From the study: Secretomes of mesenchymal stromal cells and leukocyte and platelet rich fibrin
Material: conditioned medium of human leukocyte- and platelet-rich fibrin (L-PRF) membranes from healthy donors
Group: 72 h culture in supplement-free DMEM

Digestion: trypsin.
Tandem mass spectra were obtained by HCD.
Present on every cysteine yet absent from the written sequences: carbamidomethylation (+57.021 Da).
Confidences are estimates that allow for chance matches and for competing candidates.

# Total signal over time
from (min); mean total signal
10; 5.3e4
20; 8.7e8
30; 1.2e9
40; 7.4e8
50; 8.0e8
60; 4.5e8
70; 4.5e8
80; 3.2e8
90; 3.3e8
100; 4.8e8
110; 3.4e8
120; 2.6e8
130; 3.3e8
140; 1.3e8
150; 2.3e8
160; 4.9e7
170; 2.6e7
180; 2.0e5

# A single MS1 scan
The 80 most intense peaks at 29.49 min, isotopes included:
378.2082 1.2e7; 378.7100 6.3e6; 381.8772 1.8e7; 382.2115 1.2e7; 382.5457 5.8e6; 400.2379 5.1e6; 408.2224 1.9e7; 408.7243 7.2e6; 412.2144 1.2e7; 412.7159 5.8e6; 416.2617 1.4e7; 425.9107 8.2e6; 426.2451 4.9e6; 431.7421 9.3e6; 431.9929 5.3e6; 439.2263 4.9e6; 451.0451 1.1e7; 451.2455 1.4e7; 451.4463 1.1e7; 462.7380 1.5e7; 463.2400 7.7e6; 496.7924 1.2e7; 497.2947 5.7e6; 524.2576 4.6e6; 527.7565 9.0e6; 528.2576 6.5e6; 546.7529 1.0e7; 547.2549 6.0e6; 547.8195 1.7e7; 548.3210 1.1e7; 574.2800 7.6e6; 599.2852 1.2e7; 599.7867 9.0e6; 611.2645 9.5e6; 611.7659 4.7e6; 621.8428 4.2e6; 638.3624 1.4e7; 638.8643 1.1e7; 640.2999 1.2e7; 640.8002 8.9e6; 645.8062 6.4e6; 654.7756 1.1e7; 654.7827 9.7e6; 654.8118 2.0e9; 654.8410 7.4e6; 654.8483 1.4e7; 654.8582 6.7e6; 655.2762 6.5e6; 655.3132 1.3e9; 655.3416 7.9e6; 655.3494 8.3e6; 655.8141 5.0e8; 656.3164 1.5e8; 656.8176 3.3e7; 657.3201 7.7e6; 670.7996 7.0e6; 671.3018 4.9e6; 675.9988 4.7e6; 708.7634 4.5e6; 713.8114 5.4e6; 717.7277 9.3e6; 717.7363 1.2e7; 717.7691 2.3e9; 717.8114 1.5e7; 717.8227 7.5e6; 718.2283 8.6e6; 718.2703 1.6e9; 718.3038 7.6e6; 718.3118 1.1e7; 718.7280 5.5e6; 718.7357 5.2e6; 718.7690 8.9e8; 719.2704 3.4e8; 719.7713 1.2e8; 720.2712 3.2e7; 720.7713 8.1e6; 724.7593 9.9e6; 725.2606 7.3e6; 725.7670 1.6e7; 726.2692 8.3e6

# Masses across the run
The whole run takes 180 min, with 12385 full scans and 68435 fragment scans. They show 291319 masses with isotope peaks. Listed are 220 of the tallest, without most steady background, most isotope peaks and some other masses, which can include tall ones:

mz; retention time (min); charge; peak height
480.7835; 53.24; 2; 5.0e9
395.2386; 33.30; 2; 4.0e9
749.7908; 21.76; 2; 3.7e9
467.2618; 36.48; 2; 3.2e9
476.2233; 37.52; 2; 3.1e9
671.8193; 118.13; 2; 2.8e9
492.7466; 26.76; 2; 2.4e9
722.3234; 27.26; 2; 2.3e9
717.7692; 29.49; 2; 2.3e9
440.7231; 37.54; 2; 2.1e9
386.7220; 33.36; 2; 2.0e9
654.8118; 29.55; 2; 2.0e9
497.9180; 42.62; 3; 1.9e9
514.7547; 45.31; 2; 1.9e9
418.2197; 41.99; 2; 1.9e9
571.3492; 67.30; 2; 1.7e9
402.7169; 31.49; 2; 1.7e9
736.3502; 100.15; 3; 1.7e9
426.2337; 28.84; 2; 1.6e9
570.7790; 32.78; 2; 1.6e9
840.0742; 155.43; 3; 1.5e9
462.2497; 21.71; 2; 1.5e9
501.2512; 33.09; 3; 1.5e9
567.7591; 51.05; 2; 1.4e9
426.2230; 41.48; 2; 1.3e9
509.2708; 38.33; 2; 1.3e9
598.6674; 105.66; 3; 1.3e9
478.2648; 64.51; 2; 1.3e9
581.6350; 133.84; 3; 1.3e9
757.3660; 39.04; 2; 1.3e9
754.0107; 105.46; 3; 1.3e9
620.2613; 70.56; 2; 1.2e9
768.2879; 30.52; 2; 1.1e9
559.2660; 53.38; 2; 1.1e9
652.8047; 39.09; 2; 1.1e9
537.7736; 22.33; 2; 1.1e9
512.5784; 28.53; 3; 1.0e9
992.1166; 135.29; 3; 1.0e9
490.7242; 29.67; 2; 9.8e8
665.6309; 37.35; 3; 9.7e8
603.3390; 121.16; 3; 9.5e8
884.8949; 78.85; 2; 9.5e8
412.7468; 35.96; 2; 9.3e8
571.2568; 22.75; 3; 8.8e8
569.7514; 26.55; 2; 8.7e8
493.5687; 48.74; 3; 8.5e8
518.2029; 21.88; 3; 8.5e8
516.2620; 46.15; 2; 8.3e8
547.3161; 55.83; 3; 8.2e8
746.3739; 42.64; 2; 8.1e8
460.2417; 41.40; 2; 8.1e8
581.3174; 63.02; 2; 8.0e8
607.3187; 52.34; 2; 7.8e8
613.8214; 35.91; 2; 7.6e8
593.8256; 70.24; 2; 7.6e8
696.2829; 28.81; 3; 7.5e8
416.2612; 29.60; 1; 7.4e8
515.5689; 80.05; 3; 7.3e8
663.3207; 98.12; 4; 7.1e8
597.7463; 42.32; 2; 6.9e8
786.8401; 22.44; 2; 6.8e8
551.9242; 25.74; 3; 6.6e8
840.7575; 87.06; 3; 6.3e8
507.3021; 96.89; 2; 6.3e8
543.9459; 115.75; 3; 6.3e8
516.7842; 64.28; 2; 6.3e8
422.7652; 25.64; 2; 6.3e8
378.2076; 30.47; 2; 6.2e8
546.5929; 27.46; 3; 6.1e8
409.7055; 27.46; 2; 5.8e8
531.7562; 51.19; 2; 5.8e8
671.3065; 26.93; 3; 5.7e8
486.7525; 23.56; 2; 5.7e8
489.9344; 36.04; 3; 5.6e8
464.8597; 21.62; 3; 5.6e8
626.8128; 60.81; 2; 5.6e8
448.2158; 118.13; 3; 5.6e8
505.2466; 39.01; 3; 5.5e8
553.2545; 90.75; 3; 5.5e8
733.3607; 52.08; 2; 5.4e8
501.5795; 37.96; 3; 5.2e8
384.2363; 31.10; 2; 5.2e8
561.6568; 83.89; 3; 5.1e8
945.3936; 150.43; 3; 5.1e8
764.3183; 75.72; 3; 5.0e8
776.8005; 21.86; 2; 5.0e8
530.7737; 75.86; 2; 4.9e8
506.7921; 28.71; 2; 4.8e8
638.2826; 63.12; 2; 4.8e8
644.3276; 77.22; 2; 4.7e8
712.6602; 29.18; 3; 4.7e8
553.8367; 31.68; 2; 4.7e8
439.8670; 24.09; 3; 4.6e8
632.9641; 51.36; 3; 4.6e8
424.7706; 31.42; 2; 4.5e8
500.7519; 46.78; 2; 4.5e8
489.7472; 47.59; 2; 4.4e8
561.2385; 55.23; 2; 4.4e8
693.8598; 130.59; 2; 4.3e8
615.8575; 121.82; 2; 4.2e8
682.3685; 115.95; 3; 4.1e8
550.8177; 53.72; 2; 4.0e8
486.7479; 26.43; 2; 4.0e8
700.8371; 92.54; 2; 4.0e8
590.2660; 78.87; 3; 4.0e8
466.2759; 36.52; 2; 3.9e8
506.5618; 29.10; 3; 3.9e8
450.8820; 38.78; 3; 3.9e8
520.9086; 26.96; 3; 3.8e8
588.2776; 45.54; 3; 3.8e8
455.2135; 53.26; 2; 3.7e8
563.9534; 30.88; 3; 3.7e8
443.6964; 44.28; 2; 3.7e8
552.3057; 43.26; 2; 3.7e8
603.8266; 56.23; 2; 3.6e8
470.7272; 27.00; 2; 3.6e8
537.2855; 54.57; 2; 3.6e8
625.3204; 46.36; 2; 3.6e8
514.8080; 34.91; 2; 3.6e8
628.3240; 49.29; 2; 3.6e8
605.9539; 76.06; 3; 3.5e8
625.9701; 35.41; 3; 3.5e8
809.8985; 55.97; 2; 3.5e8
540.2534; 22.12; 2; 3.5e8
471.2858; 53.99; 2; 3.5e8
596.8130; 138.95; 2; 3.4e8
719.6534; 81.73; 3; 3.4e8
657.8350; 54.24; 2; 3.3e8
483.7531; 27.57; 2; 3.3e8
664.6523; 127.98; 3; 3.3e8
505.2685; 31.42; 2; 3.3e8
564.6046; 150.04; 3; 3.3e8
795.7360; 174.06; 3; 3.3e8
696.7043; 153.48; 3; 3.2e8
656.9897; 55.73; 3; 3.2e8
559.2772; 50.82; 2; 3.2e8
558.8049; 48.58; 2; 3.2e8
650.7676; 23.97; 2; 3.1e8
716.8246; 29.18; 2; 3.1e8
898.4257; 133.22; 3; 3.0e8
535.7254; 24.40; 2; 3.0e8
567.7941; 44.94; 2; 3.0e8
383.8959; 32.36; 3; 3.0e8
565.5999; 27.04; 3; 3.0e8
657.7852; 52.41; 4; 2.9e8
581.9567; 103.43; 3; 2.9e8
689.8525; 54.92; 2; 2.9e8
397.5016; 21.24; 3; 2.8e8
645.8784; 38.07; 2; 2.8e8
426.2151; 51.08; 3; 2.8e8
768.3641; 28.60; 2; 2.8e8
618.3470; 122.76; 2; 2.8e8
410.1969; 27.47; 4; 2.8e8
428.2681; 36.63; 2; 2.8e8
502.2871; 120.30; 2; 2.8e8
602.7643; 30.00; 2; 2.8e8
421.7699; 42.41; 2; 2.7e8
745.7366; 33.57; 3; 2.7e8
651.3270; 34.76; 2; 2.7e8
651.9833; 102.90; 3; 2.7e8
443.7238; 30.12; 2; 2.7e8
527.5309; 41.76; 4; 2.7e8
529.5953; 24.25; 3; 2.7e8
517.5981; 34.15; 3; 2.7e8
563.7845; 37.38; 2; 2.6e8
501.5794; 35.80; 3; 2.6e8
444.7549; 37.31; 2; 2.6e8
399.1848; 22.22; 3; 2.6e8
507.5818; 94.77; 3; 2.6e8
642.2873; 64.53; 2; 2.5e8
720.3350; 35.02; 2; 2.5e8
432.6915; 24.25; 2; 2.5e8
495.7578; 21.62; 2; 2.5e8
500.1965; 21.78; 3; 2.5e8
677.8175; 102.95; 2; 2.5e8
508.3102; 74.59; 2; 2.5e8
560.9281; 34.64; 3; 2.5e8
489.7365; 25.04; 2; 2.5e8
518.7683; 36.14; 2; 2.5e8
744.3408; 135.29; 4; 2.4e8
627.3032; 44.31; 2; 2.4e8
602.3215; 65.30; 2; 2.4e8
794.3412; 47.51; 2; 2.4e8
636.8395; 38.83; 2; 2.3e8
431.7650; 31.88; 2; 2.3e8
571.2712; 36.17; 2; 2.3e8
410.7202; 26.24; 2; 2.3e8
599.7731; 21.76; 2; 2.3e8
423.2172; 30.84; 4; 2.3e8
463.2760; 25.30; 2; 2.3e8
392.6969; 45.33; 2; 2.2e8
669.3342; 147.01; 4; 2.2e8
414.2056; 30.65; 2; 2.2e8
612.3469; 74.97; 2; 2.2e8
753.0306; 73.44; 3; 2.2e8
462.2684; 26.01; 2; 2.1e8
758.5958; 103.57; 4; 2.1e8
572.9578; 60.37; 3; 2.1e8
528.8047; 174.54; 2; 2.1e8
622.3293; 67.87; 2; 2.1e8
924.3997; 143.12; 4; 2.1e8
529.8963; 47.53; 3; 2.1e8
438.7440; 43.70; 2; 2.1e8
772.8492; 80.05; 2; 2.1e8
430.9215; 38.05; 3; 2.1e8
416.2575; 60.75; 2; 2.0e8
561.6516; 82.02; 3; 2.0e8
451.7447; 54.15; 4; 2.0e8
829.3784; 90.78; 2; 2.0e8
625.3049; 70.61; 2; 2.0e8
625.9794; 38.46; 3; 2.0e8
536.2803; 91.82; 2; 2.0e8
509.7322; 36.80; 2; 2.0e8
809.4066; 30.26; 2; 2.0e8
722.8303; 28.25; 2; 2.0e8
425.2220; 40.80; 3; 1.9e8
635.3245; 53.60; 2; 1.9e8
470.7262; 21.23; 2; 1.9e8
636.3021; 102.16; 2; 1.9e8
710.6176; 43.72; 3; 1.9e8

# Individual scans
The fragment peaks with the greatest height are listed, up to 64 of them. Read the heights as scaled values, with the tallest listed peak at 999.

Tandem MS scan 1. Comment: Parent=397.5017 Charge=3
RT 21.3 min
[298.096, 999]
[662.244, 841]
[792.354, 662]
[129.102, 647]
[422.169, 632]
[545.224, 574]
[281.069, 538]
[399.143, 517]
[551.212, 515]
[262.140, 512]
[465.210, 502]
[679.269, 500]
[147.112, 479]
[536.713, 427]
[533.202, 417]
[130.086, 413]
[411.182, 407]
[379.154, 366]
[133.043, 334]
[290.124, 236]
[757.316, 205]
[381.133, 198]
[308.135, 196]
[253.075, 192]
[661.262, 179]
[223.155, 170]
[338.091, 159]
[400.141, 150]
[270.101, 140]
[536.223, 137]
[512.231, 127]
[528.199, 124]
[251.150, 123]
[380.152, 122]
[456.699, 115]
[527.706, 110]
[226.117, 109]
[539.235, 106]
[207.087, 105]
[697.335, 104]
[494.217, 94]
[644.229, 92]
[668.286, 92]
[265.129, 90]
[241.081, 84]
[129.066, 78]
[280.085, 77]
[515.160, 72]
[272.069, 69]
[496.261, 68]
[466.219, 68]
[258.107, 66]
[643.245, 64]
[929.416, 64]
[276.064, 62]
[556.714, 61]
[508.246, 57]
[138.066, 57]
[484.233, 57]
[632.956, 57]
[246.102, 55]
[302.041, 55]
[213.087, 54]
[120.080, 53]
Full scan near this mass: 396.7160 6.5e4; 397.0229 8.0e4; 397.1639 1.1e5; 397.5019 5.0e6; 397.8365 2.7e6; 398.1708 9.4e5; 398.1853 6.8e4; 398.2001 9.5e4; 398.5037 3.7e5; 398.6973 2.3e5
Putative IDs:
#1 TCHIQECDK - confident
Interpreted peaks: 129.102 is y1-18, 130.086 is y1-17, 133.043 is immonium C(cam), 147.112 is y1, 223.155 is int HI-28, 251.150 is int HI, 258.107 is int QE, 262.140 is y2, 270.101 is int CH-28, 276.064 is int CD, 298.096 is int CH, 381.133 is b3-18, 399.143 is b3, 411.182 is int CHI, 422.169 is y3, 456.699 is y7-17^2+, 465.210 is y7^2+, 484.233 is a4, 494.217 is b4-18, 508.246 is int HIQE, 512.231 is b4, 533.202 is y4-18, 536.223 is y8-18^2+, 536.713 is y8-17^2+, 539.235 is int CHIQ, 545.224 is y8^2+, 551.212 is y4, 661.262 is y5-18, 662.244 is y5-17, 679.269 is y5, 792.354 is y6, 929.416 is y7

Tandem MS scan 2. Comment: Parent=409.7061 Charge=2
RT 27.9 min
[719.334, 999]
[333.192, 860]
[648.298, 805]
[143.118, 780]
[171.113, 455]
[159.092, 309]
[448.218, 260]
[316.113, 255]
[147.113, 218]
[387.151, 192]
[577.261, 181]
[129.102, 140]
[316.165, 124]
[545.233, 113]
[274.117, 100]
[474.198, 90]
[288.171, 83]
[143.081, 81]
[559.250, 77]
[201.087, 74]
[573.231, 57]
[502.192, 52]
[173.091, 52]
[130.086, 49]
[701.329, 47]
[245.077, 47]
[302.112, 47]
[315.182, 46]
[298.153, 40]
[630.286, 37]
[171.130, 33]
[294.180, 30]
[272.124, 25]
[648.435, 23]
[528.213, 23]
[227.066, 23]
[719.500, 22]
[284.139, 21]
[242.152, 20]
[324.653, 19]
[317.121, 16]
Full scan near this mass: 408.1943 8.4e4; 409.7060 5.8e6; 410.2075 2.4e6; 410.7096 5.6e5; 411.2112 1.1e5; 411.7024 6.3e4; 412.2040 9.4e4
Putative IDs:
#1 VAAEDWK - confident
Interpreted peaks: 129.102 is y1-18, 130.086 is y1-17, 143.081 is int AA, 143.118 is a2, 147.113 is y1, 159.092 is immonium W, 171.113 is b2, 173.091 is int AE-28, 201.087 is int AE, 227.066 is int ED-18, 242.152 is b3, 245.077 is int ED, 272.124 is int AAE, 274.117 is int DW-28, 302.112 is int DW, 315.182 is y2-18, 316.113 is int AED, 316.165 is y2-17, 324.653 is y5^2+, 333.192 is y2, 387.151 is int AAED, 448.218 is y3, 502.192 is int AEDW, 559.250 is y4-18, 577.261 is y4, 630.286 is y5-18, 648.298 is y5, 701.329 is y6-18, 719.334 is y6

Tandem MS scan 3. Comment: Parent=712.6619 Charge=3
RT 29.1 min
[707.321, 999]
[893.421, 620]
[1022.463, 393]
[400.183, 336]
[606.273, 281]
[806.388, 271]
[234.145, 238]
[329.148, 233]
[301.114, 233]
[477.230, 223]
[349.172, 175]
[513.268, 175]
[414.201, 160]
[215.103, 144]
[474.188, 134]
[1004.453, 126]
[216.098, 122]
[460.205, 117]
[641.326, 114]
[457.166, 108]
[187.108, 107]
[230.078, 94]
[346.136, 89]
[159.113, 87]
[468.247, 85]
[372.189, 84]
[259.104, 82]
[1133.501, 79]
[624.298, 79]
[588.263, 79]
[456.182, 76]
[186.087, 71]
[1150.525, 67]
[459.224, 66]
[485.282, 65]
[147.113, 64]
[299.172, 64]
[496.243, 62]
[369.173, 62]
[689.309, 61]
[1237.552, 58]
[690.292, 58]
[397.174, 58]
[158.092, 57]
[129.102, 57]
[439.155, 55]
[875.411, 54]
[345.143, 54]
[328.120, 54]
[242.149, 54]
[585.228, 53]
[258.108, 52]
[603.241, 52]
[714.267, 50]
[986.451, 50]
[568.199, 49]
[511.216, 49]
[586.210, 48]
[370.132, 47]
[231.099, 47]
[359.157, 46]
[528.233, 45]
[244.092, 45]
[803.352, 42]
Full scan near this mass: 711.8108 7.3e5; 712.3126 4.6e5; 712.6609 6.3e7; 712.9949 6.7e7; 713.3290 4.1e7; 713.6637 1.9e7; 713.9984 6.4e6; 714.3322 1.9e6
Putative IDs:
#1 VDNALQSGNSQESVTEQDSK - confident
Interpreted peaks: 129.102 is y1-18, 147.113 is y1, 158.092 is int NA-28, 186.087 is int NA, 187.108 is a2, 215.103 is b2, 216.098 is int QS, 230.078 is int DN, 231.099 is int TE, 234.145 is y2, 242.149 is int LQ, 244.092 is int QD, 258.108 is int QE, 259.104 is int SGN, 299.172 is int NAL, 301.114 is int DNA, 329.148 is b3, 345.143 is int SQE, 346.136 is int SGNS, 349.172 is y3, 359.157 is int TEQ, 372.189 is a4, 400.183 is b4, 414.201 is int DNAL, 459.224 is y4-18, 460.205 is y4-17, 477.230 is y4, 496.243 is b5-17, 513.268 is b5, 588.263 is y5-18, 606.273 is y5, 624.298 is b6-17, 641.326 is b6, 689.309 is y6-18, 690.292 is y6-17, 707.321 is y6, 803.352 is y15-18^2+, 806.388 is y7, 875.411 is y8-18, 893.421 is y8, 986.451 is b10, 1004.453 is y9-18, 1022.463 is y9, 1133.501 is y10-17, 1150.525 is y10, 1237.552 is y11

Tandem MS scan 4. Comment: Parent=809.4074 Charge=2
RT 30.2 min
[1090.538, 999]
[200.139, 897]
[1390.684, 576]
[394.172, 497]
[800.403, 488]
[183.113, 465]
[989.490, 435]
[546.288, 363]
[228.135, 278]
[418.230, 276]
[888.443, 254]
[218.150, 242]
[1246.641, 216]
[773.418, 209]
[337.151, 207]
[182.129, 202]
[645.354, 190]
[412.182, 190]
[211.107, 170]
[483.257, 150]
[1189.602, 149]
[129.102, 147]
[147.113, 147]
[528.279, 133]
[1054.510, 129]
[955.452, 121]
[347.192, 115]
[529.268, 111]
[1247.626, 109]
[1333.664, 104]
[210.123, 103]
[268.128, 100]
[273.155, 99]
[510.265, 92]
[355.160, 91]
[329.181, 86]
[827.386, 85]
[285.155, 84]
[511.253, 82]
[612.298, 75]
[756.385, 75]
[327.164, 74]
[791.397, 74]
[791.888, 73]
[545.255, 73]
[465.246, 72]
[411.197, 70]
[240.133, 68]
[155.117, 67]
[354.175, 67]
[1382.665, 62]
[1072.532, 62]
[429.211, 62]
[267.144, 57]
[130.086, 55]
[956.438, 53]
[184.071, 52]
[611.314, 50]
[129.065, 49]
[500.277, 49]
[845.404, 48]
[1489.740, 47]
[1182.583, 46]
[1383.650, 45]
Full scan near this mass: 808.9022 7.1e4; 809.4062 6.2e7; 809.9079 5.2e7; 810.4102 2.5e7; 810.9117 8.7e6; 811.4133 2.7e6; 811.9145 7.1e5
Putative IDs:
#1 QVGSGVTTDQVQAEAK - confident
Interpreted peaks: 129.102 is y1-18, 130.086 is y1-17, 147.113 is y1, 200.139 is a2, 210.123 is b2-18, 211.107 is b2-17, 218.150 is y2, 228.135 is b2, 267.144 is b3-18, 268.128 is b3-17, 285.155 is b3, 329.181 is y3-18, 347.192 is y3, 354.175 is b4-18, 355.160 is b4-17, 411.197 is b5-18, 412.182 is b5-17, 418.230 is y4, 429.211 is b5, 510.265 is b6-18, 511.253 is b6-17, 528.279 is b6, 529.268 is y5-17, 546.288 is y5, 611.314 is b7-18, 612.298 is b7-17, 645.354 is y6, 756.385 is y7-17, 773.418 is y7, 800.403 is p-18^2+, 827.386 is b9-18, 845.404 is b9, 888.443 is y8, 955.452 is b10-18, 956.438 is b10-17, 989.490 is y9, 1054.510 is b11-18, 1072.532 is b11, 1090.538 is y10, 1182.583 is b12-18, 1189.602 is y11, 1333.664 is y13, 1382.665 is b14-18, 1383.650 is b14-17, 1390.684 is y14, 1489.740 is y15

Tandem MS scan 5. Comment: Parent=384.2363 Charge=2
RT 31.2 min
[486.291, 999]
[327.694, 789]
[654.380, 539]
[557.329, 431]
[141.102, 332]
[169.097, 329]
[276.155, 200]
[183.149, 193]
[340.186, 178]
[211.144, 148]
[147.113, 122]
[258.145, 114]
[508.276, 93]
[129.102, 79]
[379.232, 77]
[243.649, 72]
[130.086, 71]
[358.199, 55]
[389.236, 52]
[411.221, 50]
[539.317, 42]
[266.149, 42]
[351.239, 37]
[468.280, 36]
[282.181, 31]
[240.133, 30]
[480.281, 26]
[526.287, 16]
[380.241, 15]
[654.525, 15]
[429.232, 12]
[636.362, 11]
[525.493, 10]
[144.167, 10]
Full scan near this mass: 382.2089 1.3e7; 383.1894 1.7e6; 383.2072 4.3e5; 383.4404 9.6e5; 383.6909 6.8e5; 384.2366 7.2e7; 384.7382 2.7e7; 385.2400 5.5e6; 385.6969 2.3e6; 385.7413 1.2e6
Putative IDs:
#1 LPAPELK - confident
Interpreted peaks: 129.102 is y1-18, 130.086 is y1-17, 141.102 is int PA-28, 147.113 is y1, 169.097 is int PA, 183.149 is a2, 211.144 is b2, 243.649 is y4^2+, 266.149 is int PAP, 282.181 is b3, 327.694 is y6^2+, 340.186 is int PEL, 351.239 is a4, 379.232 is b4, 389.236 is y3, 411.221 is int APEL, 468.280 is y4-18, 480.281 is a5, 486.291 is y4, 508.276 is b5, 539.317 is y5-18, 557.329 is y5, 654.380 is y6

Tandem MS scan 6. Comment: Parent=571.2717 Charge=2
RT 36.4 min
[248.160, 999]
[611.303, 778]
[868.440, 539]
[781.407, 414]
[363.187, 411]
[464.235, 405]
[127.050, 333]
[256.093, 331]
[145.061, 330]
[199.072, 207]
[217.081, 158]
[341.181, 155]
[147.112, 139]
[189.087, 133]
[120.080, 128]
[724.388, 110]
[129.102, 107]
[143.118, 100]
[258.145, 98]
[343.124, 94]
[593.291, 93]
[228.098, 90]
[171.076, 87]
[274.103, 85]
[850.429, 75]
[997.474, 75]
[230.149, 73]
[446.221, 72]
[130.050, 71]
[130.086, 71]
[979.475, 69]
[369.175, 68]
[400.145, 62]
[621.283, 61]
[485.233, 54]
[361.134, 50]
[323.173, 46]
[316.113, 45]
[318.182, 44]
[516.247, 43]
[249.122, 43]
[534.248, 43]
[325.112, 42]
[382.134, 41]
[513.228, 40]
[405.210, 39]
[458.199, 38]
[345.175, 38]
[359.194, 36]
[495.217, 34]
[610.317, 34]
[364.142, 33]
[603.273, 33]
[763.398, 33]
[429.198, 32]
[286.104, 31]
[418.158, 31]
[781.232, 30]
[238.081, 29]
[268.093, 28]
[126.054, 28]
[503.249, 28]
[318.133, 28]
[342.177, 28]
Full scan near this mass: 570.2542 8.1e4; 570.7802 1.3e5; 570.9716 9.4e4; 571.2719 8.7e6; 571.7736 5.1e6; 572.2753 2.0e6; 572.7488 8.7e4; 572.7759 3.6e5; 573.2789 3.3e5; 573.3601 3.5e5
Putative IDs:
#1 GSESGIFTN[Deamidated]TK - confident
Interpreted peaks: 120.080 is immonium F, 127.050 is b2-18, 129.102 is y1-18, 130.086 is y1-17, 145.061 is b2, 147.112 is y1, 189.087 is int SE-28, 199.072 is int SE-18, 217.081 is int SE, 230.149 is y2-18, 248.160 is y2, 249.122 is int FT, 256.093 is b3-18, 258.145 is int SGI, 274.103 is b3, 318.182 is int GIF, 343.124 is b4-18, 345.175 is y3-18, 361.134 is b4, 363.187 is y3, 400.145 is b5-18, 405.210 is int SGIF, 418.158 is b5, 446.221 is y4-18, 464.235 is y4, 513.228 is b6-18, 534.248 is y10-17^2+, 593.291 is y5-18, 611.303 is y5, 724.388 is y6, 763.398 is y7-18, 781.407 is y7, 850.429 is y8-18, 868.440 is y8, 979.475 is y9-18, 997.474 is y9

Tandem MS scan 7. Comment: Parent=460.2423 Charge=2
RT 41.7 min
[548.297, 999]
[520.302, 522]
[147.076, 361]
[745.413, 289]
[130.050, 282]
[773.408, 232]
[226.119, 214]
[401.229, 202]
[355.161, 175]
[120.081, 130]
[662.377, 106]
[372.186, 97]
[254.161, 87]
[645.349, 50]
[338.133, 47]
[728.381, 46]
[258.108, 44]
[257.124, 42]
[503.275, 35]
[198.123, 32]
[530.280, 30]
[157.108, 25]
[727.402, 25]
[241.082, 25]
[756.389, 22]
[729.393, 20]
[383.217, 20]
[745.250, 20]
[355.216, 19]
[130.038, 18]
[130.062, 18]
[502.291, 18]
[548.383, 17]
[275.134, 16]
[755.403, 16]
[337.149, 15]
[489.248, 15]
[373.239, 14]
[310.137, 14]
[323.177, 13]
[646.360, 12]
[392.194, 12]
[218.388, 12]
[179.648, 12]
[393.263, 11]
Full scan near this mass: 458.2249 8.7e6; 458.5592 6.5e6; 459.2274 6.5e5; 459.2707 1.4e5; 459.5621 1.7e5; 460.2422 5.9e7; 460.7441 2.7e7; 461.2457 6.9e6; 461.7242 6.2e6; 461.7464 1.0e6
Putative IDs:
#1 RPFFPQQ - confident
Interpreted peaks: 120.081 is immonium F, 130.050 is y1-17, 147.076 is y1, 198.123 is int PQ-28, 226.119 is int PQ, 254.161 is b2, 257.124 is y2-18, 258.108 is y2-17, 275.134 is y2, 323.177 is b5^2+, 355.161 is y3-17, 372.186 is y3, 383.217 is b3-18, 392.194 is int PFF, 401.229 is b3, 489.248 is int PFFP, 520.302 is a4, 548.297 is b4, 645.349 is b5, 745.413 is a6, 755.403 is b6-18, 756.389 is b6-17, 773.408 is b6

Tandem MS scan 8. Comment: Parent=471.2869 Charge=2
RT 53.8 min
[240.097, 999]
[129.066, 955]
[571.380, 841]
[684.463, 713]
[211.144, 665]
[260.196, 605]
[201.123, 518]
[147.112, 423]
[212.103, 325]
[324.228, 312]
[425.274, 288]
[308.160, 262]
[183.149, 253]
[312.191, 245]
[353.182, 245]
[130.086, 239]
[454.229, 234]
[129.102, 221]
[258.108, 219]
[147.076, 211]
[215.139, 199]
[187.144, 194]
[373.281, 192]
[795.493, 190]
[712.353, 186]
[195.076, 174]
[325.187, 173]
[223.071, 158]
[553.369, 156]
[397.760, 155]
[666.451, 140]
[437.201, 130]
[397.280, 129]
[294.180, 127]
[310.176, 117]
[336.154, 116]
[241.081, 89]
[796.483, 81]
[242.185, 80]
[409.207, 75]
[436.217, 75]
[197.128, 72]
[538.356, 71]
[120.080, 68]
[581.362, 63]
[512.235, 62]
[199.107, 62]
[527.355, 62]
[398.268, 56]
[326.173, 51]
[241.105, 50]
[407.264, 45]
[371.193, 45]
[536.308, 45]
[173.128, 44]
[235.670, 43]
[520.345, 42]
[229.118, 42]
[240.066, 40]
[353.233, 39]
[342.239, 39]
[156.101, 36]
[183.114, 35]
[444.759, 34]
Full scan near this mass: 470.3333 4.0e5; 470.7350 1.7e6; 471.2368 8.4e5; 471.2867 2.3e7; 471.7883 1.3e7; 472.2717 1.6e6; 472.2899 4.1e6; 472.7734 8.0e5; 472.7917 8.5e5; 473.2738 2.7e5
Putative IDs:
#1 EQLTPLIK - confident
Interpreted peaks: 129.102 is y1-18, 130.086 is y1-17, 147.112 is y1, 183.149 is int PL-28, 187.144 is int LT-28, 197.128 is int LT-18, 199.107 is int TP, 211.144 is int PL, 215.139 is int LT, 235.670 is y4^2+, 240.097 is b2-18, 241.081 is b2-17, 242.185 is y2-18, 258.108 is b2, 260.196 is y2, 294.180 is int LTP-18, 312.191 is int LTP, 324.228 is int PLI, 353.182 is b3-18, 371.193 is b3, 373.281 is y3, 397.760 is y7-18^2+, 425.274 is int LTPL, 454.229 is b4-18, 553.369 is y5-18, 571.380 is y5, 666.451 is y6-18, 684.463 is y6, 795.493 is y7-17

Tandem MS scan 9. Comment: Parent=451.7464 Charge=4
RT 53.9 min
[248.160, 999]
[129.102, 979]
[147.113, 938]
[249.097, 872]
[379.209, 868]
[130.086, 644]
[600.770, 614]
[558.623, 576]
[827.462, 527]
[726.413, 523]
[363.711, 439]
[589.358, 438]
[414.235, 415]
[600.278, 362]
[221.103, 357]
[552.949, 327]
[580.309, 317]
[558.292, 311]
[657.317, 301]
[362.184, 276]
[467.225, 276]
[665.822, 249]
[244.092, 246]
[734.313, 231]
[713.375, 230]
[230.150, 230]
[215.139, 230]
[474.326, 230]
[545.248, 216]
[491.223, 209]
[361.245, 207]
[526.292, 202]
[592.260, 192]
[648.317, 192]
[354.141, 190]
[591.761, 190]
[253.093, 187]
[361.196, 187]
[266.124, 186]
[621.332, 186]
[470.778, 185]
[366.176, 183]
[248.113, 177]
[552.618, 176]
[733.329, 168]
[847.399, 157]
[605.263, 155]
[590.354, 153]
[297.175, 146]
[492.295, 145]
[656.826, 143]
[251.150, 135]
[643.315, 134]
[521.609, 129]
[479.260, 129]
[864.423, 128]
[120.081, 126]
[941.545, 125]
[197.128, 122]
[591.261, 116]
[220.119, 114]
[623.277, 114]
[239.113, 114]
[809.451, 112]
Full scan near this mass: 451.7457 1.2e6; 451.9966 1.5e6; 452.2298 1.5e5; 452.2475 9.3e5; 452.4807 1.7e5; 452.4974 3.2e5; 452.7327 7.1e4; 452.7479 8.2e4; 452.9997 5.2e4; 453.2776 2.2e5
Putative IDs:
#1 LQHLENELTHDIITK - confident
Interpreted peaks: 129.102 is y1-18, 130.086 is y1-17, 147.113 is y1, 197.128 is int LT-18, 215.139 is int LT, 221.103 is int TH-18, 230.150 is y2-18, 239.113 is int TH, 244.092 is int EN, 248.160 is y2, 251.150 is int HL, 253.093 is int HD, 266.124 is int QH, 354.141 is int THD, 361.196 is b3-18, 361.245 is y3, 362.184 is b3-17, 363.711 is y6^2+, 366.176 is int HDI, 379.209 is b3, 414.235 is y7^2+, 467.225 is int LTHD, 470.778 is y8^2+, 474.326 is y4, 479.260 is int HDII, 492.295 is b4, 521.609 is y13^3+, 526.292 is y9-18^2+, 589.358 is y5, 621.332 is b5, 656.826 is b11-18^2+, 657.317 is b11-17^2+, 665.822 is b11^2+, 713.375 is y12^2+, 726.413 is y6, 809.451 is y7-18, 827.462 is y7, 847.399 is b7-17, 864.423 is b7

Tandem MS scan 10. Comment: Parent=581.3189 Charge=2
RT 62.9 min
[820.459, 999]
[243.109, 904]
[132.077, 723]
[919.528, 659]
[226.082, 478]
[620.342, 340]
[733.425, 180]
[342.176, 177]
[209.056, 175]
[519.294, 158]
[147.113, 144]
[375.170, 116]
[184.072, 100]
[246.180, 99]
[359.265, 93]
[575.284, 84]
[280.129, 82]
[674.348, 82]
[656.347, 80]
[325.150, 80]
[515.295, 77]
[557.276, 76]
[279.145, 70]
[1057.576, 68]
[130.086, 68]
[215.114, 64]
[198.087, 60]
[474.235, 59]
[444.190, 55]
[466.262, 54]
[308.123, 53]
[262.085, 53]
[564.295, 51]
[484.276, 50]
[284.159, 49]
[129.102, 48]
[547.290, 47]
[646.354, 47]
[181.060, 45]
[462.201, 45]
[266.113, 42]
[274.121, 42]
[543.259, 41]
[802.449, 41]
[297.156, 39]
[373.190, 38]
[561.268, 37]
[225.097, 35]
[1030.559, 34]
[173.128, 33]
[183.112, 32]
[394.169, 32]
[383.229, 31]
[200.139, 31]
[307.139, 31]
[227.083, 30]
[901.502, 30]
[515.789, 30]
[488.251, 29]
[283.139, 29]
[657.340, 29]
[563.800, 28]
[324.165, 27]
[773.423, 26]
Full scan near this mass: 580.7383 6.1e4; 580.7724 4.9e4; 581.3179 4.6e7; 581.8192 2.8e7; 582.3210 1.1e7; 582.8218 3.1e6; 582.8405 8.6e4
Putative IDs:
#1 NQVSLTCLVK - confident
Interpreted peaks: 129.102 is y1-18, 130.086 is y1-17, 147.113 is y1, 215.114 is a2, 225.097 is b2-18, 226.082 is b2-17, 227.083 is b2-17 M+1, 243.109 is b2, 246.180 is y2, 262.085 is int TC, 274.121 is int CL, 324.165 is b3-18, 325.150 is b3-17, 342.176 is b3, 359.265 is y3, 373.190 is int CLV, 375.170 is int LTC, 462.201 is int SLTC, 474.235 is int TCLV, 488.251 is int LTCL, 515.295 is y9-18^2+, 519.294 is y4, 620.342 is y5, 733.425 is y6, 802.449 is y7-18, 820.459 is y7, 919.528 is y8, 1030.559 is y9-17

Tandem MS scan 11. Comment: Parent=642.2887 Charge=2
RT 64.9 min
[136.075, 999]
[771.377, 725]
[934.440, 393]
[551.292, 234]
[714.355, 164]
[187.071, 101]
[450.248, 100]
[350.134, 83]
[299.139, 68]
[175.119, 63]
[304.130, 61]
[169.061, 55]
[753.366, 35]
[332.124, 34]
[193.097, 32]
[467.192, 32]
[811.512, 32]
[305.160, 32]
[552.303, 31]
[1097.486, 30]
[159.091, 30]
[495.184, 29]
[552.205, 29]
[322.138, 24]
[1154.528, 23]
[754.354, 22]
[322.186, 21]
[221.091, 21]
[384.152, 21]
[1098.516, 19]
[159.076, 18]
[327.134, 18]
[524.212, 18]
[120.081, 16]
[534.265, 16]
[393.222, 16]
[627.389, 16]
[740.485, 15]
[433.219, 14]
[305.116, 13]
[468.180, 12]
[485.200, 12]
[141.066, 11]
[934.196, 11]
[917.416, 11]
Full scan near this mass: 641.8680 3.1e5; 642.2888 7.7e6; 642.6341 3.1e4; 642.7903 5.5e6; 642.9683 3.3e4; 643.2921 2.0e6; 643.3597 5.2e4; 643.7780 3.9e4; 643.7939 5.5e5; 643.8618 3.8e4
Putative IDs:
#1 EGYYGYTGAFR - confident
Interpreted peaks: 120.081 is immonium F, 136.075 is immonium Y, 159.076 is a2, 169.061 is b2-18, 175.119 is y1, 187.071 is b2, 193.097 is int GY-28, 221.091 is int GY, 299.139 is int YY-28, 305.160 is y2-17, 322.138 is a3, 322.186 is y2, 327.134 is int YY, 332.124 is b3-18, 350.134 is b3, 384.152 is int GYY, 393.222 is y3, 433.219 is y4-17, 450.248 is y4, 485.200 is int YGYT, 495.184 is b4-18, 534.265 is y5-17, 551.292 is y5, 552.205 is b5-18, 714.355 is y6, 753.366 is y7-18, 754.354 is y7-17, 771.377 is y7, 917.416 is y8-17, 934.440 is y8, 1154.528 is y10

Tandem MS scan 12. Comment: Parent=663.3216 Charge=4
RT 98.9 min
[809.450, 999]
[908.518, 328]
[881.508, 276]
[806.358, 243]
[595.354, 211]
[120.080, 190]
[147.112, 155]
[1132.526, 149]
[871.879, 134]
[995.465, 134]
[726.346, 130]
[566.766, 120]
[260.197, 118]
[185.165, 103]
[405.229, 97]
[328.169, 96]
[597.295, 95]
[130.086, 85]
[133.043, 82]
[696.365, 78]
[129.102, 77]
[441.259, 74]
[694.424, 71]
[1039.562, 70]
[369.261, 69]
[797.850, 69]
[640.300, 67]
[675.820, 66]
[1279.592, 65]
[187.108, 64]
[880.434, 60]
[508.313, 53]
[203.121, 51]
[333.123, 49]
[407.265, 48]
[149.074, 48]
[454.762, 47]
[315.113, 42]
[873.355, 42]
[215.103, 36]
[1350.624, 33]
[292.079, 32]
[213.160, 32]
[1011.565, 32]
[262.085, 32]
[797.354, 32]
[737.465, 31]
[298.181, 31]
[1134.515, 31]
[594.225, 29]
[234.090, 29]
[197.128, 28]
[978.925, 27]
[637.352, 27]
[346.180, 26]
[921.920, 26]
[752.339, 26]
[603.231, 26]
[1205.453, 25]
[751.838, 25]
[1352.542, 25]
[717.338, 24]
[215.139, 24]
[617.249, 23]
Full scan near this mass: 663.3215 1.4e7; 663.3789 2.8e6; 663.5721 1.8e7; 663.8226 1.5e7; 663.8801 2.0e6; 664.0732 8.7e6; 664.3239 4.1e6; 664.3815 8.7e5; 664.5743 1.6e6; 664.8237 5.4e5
Putative IDs:
#1 LVRPEVDVMCTAFHDNEETFLK - confident
Interpreted peaks: 120.080 is immonium F, 129.102 is y1-18, 130.086 is y1-17, 133.043 is immonium C(cam), 147.112 is y1, 185.165 is a2, 187.108 is int VD-28, 213.160 is b2, 215.103 is int VD, 234.090 is int CT-28, 260.197 is y2, 262.085 is int CT, 292.079 is int MC, 298.181 is b5^2+, 315.113 is int CTA-18, 333.123 is int CTA, 369.261 is b3, 405.229 is b7^2+, 407.265 is y3, 454.762 is b8^2+, 508.313 is y4, 566.766 is y9^2+, 595.354 is b5, 637.352 is y5, 640.300 is y10^2+, 675.820 is y11^2+, 694.424 is b6, 717.338 is y12-18^2+, 726.346 is y12^2+, 797.354 is y13-18^2+, 797.850 is y13-17^2+, 806.358 is y13^2+, 809.450 is b7, 871.879 is y14^2+, 880.434 is y7, 908.518 is b8, 978.925 is y16^2+, 995.465 is y8, 1011.565 is a9, 1039.562 is b9, 1132.526 is y9, 1279.592 is y10, 1350.624 is y11

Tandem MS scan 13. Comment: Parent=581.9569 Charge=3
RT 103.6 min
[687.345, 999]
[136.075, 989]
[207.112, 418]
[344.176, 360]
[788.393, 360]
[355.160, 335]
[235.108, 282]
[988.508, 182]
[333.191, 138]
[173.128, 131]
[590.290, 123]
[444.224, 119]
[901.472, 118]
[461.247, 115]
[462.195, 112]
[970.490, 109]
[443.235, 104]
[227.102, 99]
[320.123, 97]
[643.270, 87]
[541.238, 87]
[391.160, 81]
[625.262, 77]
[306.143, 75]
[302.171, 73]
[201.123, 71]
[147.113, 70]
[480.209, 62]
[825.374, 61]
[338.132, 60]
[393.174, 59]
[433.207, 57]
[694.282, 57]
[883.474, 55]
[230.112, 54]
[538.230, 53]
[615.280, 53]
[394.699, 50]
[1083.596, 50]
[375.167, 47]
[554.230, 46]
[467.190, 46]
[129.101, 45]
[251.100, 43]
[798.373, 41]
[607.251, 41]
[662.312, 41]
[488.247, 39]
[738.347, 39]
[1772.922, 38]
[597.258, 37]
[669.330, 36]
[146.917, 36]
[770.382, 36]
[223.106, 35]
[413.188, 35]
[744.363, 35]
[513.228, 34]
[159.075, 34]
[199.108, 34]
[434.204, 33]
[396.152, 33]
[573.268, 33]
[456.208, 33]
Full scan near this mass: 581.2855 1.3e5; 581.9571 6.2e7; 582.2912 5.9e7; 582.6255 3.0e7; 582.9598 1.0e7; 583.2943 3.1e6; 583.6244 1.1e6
Putative IDs:
#1 YAASSYLSLTPEQWK - confident
Interpreted peaks: 129.101 is y1-18, 136.075 is immonium Y, 147.113 is y1, 159.075 is int AS, 173.128 is int LS-28, 199.108 is int TP, 201.123 is int LS, 207.112 is a2, 223.106 is int SY-28, 227.102 is int PE, 230.112 is int AAS, 235.108 is b2, 251.100 is int SY, 302.171 is int SLT, 306.143 is b3, 320.123 is int SSY-18, 333.191 is y2, 338.132 is int SSY, 344.176 is y5^2+, 355.160 is int PEQ, 375.167 is b4-18, 393.174 is b4, 394.699 is y6^2+, 444.224 is y3-17, 456.208 is int TPEQ, 461.247 is y3, 462.195 is b5-18, 480.209 is b5, 541.238 is int PEQW, 573.268 is y4-17, 590.290 is y4, 615.280 is a6, 625.262 is b6-18, 643.270 is b6, 669.330 is y5-18, 687.345 is y5, 738.347 is b7-18, 770.382 is y6-18, 788.393 is y6, 825.374 is b8-18, 883.474 is y7-18, 901.472 is y7, 970.490 is y8-18, 988.508 is y8

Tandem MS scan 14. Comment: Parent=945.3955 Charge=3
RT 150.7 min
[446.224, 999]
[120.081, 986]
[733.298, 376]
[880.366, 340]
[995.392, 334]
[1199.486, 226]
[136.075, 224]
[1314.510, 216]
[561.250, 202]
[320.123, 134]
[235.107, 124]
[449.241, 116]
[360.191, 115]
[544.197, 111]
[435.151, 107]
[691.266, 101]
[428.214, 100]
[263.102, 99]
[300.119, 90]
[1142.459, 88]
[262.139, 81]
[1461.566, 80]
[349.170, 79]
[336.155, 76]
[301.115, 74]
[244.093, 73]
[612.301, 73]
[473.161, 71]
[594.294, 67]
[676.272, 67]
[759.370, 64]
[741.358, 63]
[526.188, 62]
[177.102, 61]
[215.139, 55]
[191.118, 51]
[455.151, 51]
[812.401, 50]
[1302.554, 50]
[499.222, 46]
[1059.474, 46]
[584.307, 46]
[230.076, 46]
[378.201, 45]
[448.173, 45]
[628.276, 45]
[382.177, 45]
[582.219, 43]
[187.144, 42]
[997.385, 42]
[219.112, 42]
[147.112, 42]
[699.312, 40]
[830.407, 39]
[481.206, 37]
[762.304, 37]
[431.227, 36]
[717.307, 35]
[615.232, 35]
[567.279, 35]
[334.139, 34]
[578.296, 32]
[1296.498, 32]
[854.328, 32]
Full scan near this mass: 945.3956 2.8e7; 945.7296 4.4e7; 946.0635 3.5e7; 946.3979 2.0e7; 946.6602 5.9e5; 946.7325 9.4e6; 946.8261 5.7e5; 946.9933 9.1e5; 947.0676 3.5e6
Putative IDs:
#1 LTYAYFAGGDAGDAFDGFDFGDDPSDK - confident
Interpreted peaks: 120.081 is immonium F, 136.075 is immonium Y, 147.112 is y1, 187.144 is a2, 191.118 is int FA-28, 215.139 is b2, 219.112 is int FA, 230.076 is int GGD, 235.107 is int YA, 244.093 is int GDA, 262.139 is y2, 263.102 is int FD, 300.119 is int DPS, 301.115 is int AGGD, 320.123 is int FDG, 334.139 is int DAF, 336.155 is int TYA, 349.170 is y3, 360.191 is b3-18, 378.201 is b3, 382.177 is int AYF, 428.214 is y4-18, 431.227 is b4-18, 435.151 is int DGFD, 446.224 is y4, 449.241 is b4, 561.250 is y5, 584.307 is a5, 594.294 is b5-18, 612.301 is b5, 676.272 is y6, 733.298 is y7, 741.358 is b6-18, 759.370 is b6, 812.401 is b7-18, 830.407 is b7, 880.366 is y8, 995.392 is y9, 1059.474 is b10, 1142.459 is y10, 1199.486 is y11, 1296.498 is y12-18, 1302.554 is b13, 1314.510 is y12, 1461.566 is y13

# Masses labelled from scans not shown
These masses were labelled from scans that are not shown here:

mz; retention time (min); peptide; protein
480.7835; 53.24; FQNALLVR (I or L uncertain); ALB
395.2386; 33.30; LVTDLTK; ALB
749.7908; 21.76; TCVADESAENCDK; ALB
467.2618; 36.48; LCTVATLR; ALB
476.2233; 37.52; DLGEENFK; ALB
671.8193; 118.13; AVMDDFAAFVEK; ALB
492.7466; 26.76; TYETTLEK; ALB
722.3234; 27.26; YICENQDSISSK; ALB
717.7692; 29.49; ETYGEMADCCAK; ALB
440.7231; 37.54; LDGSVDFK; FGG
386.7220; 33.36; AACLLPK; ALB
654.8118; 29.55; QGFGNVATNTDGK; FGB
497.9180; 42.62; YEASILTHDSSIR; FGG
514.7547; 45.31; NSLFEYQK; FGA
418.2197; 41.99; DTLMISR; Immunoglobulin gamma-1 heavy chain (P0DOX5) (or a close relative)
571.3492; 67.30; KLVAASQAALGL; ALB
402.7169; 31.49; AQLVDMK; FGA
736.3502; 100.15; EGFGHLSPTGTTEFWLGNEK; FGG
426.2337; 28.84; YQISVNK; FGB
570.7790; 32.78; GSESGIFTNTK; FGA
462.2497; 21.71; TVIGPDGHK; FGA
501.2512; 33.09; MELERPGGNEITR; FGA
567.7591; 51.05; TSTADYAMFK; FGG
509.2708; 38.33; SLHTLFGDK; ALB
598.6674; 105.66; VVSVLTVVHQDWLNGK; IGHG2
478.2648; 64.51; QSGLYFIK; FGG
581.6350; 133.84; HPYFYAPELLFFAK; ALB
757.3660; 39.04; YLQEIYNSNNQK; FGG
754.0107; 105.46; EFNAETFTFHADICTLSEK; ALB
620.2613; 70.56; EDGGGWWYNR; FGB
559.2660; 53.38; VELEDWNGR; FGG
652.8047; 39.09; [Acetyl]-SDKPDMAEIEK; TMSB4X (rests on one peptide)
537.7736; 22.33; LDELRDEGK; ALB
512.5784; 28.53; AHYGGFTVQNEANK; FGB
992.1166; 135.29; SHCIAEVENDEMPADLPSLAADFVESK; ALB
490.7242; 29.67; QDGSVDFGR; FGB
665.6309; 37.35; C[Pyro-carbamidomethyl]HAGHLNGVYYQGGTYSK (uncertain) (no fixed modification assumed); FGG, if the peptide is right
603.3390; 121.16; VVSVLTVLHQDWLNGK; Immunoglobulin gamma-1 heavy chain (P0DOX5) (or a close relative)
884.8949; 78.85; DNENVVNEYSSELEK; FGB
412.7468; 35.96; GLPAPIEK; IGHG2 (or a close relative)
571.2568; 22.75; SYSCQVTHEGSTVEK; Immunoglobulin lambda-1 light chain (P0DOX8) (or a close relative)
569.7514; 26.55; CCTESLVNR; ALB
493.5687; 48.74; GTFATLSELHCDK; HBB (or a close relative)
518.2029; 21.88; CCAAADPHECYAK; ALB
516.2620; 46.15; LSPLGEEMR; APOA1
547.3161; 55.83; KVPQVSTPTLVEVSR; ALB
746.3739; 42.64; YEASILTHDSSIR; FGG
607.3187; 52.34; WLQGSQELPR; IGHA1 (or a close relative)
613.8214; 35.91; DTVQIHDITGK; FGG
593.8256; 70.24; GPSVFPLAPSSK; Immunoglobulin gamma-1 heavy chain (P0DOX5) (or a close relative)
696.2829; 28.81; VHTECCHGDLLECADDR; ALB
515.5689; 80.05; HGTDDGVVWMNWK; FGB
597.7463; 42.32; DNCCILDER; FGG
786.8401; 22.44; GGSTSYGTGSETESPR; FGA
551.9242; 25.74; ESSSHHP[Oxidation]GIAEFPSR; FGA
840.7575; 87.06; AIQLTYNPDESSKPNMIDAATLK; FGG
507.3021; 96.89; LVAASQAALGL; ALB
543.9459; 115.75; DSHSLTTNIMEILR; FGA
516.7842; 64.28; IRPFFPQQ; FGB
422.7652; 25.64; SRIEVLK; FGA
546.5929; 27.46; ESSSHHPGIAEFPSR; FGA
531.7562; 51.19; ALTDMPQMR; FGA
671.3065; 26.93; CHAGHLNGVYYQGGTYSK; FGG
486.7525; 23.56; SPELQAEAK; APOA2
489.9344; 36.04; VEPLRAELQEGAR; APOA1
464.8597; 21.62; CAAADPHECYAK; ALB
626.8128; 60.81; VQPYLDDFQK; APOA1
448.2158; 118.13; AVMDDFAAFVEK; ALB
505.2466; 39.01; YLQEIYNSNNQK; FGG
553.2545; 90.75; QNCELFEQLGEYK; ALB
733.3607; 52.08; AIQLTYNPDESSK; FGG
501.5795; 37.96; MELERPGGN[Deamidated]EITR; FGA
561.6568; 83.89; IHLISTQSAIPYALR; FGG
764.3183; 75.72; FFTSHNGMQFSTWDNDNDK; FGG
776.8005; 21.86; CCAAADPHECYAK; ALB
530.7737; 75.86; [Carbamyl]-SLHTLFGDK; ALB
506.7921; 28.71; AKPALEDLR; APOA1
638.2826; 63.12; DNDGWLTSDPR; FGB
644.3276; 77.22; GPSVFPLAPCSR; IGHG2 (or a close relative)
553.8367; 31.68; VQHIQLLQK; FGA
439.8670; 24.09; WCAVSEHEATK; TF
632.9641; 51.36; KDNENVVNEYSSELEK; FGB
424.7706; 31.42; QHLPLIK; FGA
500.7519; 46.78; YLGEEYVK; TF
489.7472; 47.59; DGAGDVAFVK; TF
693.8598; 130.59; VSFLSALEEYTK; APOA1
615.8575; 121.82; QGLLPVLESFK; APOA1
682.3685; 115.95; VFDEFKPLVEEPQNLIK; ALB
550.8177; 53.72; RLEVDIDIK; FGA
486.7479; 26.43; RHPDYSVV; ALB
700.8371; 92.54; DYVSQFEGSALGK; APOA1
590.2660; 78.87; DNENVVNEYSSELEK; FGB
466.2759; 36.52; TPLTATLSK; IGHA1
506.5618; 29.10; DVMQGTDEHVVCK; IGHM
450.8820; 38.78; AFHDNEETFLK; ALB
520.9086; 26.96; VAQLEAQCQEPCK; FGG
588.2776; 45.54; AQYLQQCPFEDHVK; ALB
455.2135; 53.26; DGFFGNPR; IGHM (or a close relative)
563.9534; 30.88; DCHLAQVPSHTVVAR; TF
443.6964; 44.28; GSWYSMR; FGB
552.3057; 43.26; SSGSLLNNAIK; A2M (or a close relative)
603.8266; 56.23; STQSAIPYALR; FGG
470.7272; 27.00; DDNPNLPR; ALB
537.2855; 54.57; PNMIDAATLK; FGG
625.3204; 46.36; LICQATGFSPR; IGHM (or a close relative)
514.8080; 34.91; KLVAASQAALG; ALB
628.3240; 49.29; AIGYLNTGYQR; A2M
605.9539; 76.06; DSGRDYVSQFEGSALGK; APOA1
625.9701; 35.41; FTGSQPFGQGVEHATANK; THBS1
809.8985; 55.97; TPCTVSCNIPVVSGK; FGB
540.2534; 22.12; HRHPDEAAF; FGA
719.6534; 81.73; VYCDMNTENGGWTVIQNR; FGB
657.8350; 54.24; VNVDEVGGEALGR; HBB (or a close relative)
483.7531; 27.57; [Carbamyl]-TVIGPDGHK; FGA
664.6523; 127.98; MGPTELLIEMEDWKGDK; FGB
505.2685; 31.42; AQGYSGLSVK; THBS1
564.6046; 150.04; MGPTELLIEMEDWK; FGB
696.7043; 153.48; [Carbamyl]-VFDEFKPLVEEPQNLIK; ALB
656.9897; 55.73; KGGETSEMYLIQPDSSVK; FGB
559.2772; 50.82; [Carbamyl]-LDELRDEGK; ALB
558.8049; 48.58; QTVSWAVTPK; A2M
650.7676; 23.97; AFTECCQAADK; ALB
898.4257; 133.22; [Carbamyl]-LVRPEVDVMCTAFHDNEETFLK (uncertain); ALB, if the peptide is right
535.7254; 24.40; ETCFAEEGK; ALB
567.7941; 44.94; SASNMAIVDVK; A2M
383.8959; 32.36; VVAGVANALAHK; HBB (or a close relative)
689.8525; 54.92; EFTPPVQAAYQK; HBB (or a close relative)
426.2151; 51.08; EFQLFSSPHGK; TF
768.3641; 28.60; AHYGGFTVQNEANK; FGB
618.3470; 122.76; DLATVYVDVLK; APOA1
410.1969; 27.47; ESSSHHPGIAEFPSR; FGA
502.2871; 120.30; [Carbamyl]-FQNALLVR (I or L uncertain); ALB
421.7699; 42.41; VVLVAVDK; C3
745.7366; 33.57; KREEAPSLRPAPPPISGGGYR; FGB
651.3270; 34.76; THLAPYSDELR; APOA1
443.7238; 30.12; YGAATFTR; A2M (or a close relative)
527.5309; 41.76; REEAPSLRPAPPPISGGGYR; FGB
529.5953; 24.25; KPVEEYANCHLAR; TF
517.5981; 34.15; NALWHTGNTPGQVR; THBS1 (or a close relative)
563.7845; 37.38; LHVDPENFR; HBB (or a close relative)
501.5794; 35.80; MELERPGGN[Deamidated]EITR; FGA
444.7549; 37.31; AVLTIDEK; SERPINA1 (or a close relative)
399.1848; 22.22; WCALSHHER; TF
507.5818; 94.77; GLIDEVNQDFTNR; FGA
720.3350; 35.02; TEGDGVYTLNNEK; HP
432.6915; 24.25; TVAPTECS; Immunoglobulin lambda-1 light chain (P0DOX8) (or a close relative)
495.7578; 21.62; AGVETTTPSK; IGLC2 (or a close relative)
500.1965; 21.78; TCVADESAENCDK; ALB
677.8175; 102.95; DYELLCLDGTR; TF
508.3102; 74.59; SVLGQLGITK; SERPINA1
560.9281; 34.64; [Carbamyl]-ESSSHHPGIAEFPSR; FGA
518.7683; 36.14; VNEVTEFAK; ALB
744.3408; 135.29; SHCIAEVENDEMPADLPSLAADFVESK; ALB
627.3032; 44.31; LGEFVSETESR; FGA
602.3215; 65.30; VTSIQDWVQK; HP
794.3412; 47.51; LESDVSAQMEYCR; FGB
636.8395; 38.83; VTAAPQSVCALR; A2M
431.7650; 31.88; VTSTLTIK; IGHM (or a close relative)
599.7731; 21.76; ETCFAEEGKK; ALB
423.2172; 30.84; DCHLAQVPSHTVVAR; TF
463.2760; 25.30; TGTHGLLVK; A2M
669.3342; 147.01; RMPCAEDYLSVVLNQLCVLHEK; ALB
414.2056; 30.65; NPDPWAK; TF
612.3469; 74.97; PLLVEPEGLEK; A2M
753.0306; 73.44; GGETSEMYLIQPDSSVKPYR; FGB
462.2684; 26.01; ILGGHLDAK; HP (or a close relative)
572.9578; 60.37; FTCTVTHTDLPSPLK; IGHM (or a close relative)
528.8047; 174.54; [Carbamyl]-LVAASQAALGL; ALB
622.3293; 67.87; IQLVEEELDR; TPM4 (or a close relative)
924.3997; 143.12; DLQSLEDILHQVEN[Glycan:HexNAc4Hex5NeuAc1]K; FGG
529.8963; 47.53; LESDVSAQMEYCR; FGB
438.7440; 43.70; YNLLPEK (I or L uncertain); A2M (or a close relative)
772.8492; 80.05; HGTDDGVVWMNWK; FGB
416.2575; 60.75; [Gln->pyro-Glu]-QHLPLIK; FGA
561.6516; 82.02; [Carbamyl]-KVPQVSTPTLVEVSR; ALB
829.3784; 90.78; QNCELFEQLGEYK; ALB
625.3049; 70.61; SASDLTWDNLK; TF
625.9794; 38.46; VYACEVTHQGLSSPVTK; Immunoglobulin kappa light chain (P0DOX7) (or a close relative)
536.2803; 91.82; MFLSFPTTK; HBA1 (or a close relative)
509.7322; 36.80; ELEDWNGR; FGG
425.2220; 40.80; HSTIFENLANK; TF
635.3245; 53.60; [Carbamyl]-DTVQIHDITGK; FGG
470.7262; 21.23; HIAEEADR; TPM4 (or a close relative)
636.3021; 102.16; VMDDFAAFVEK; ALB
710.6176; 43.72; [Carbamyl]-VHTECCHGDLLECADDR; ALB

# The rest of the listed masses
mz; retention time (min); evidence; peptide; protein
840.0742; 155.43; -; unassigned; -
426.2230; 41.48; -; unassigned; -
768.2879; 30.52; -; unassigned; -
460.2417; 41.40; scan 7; RPFFPQQ; FGB
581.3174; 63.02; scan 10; NQVSLTCLVK; Immunoglobulin gamma-1 heavy chain (P0DOX5) (or a close relative)
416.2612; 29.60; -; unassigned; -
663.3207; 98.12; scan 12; LVRPEVDVMCTAFHDNEETFLK; ALB
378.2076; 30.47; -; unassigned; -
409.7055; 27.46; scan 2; VAAEDWK; IGHA1 (or a close relative)
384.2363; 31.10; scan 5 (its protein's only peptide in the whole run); LPAPELK; C18orf63 (rests on one peptide)
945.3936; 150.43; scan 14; LTYAYFAGGDAGDAFDGFDFGDDPSDK; FGG
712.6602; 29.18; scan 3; VDNALQSGNSQESVTEQDSK; Immunoglobulin kappa light chain (P0DOX7) (or a close relative)
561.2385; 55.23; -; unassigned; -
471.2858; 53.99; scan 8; EQLTPLIK; APOA2
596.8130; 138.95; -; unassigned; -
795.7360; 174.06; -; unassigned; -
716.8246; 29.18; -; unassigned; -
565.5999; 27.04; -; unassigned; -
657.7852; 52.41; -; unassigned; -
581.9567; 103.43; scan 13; YAASSYLSLTPEQWK; Immunoglobulin lambda-1 light chain (P0DOX8) (or a close relative)
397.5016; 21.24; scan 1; TCHIQECDK; THBS1
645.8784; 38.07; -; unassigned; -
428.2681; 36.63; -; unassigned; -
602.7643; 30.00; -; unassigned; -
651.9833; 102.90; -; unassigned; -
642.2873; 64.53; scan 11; EGYYGYTGAFR; TF
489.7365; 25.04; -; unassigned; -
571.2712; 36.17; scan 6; GSESGIFTN[Deamidated]TK; FGA
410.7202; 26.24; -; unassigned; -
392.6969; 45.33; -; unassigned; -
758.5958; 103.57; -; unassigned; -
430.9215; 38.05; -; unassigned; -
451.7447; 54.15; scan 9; LQHLENELTHDIITK; SERPINA1
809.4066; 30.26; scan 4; QVGSGVTTDQVQAEAK; IGHM (or a close relative)
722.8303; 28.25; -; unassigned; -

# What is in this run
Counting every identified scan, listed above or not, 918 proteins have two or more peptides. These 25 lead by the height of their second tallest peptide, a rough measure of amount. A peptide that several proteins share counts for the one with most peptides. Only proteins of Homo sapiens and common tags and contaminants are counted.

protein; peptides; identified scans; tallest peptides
Albumin (ALB, P02768); 345; 3227; 5.0e9 4.0e9 3.7e9
Fibrinogen gamma chain (FGG, P02679); 186; 1603; 2.1e9 1.9e9 1.7e9
Fibrinogen alpha chain (FGA, P02671); 224; 1049; 1.9e9 1.7e9 1.6e9
Fibrinogen beta chain (FGB, P02675); 191; 1659; 2.0e9 1.6e9 1.2e9
Immunoglobulin gamma-1 heavy chain (P0DOX5); 99; 578; 1.9e9 1.1e9 9.5e8
Immunoglobulin heavy constant gamma 2 (IGHG2, P01859); 40; 404; 1.3e9 9.3e8 4.7e8
Apolipoprotein A-I (APOA1, P02647); 90; 366; 8.3e8 6.1e8 5.6e8
Hemoglobin subunit beta (HBB, P68871); 60; 295; 8.5e8 6.0e8 3.8e8
Immunoglobulin heavy constant alpha 1 (IGHA1, P01876); 47; 213; 7.8e8 5.8e8 3.9e8
Hemoglobin subunit alpha (HBA1, P69905); 59; 230; 8.8e8 4.7e8 2.0e8
Serotransferrin (TF, P02787); 153; 646; 4.6e8 4.5e8 4.4e8
Immunoglobulin heavy constant mu (IGHM, P01871); 68; 311; 3.9e8 3.7e8 3.6e8
Alpha-2-macroglobulin (A2M, P01023); 313; 1010; 3.7e8 3.6e8 3.2e8
Apolipoprotein A-II (APOA2, P02652); 33; 67; 5.7e8 3.5e8 1.6e8
Thrombospondin-1 (THBS1, P07996); 175; 611; 3.5e8 3.3e8 2.8e8
Immunoglobulin lambda-1 light chain (P0DOX8) (or a close relative); 34; 120; 8.8e8 2.9e8 2.8e8
Alpha-1-antitrypsin (SERPINA1, P01009); 90; 358; 2.6e8 2.5e8 2.0e8
Haptoglobin (HP, P00738); 77; 314; 2.5e8 2.4e8 2.1e8
Actin, cytoplasmic 2 (ACTG1, P63261); 84; 172; 3.1e8 2.3e8 1.7e8
Complement C3 (C3, P01024); 291; 929; 2.7e8 2.1e8 1.9e8
Immunoglobulin kappa light chain (P0DOX7); 44; 163; 4.7e8 2.0e8 1.3e8
Tropomyosin alpha-4 chain (TPM4, P67936); 53; 117; 2.1e8 1.9e8 1.7e8
Trypsin (P00761, Sus scrofa), a common contaminant; 20; 55; 3.5e8 1.9e8 3.9e7
Fibronectin (FN1, P02751); 211; 493; 1.6e8 1.4e8 8.9e7
Alpha-2-HS-glycoprotein (AHSG, P02765); 25; 71; 1.2e8 1.1e8 8.7e7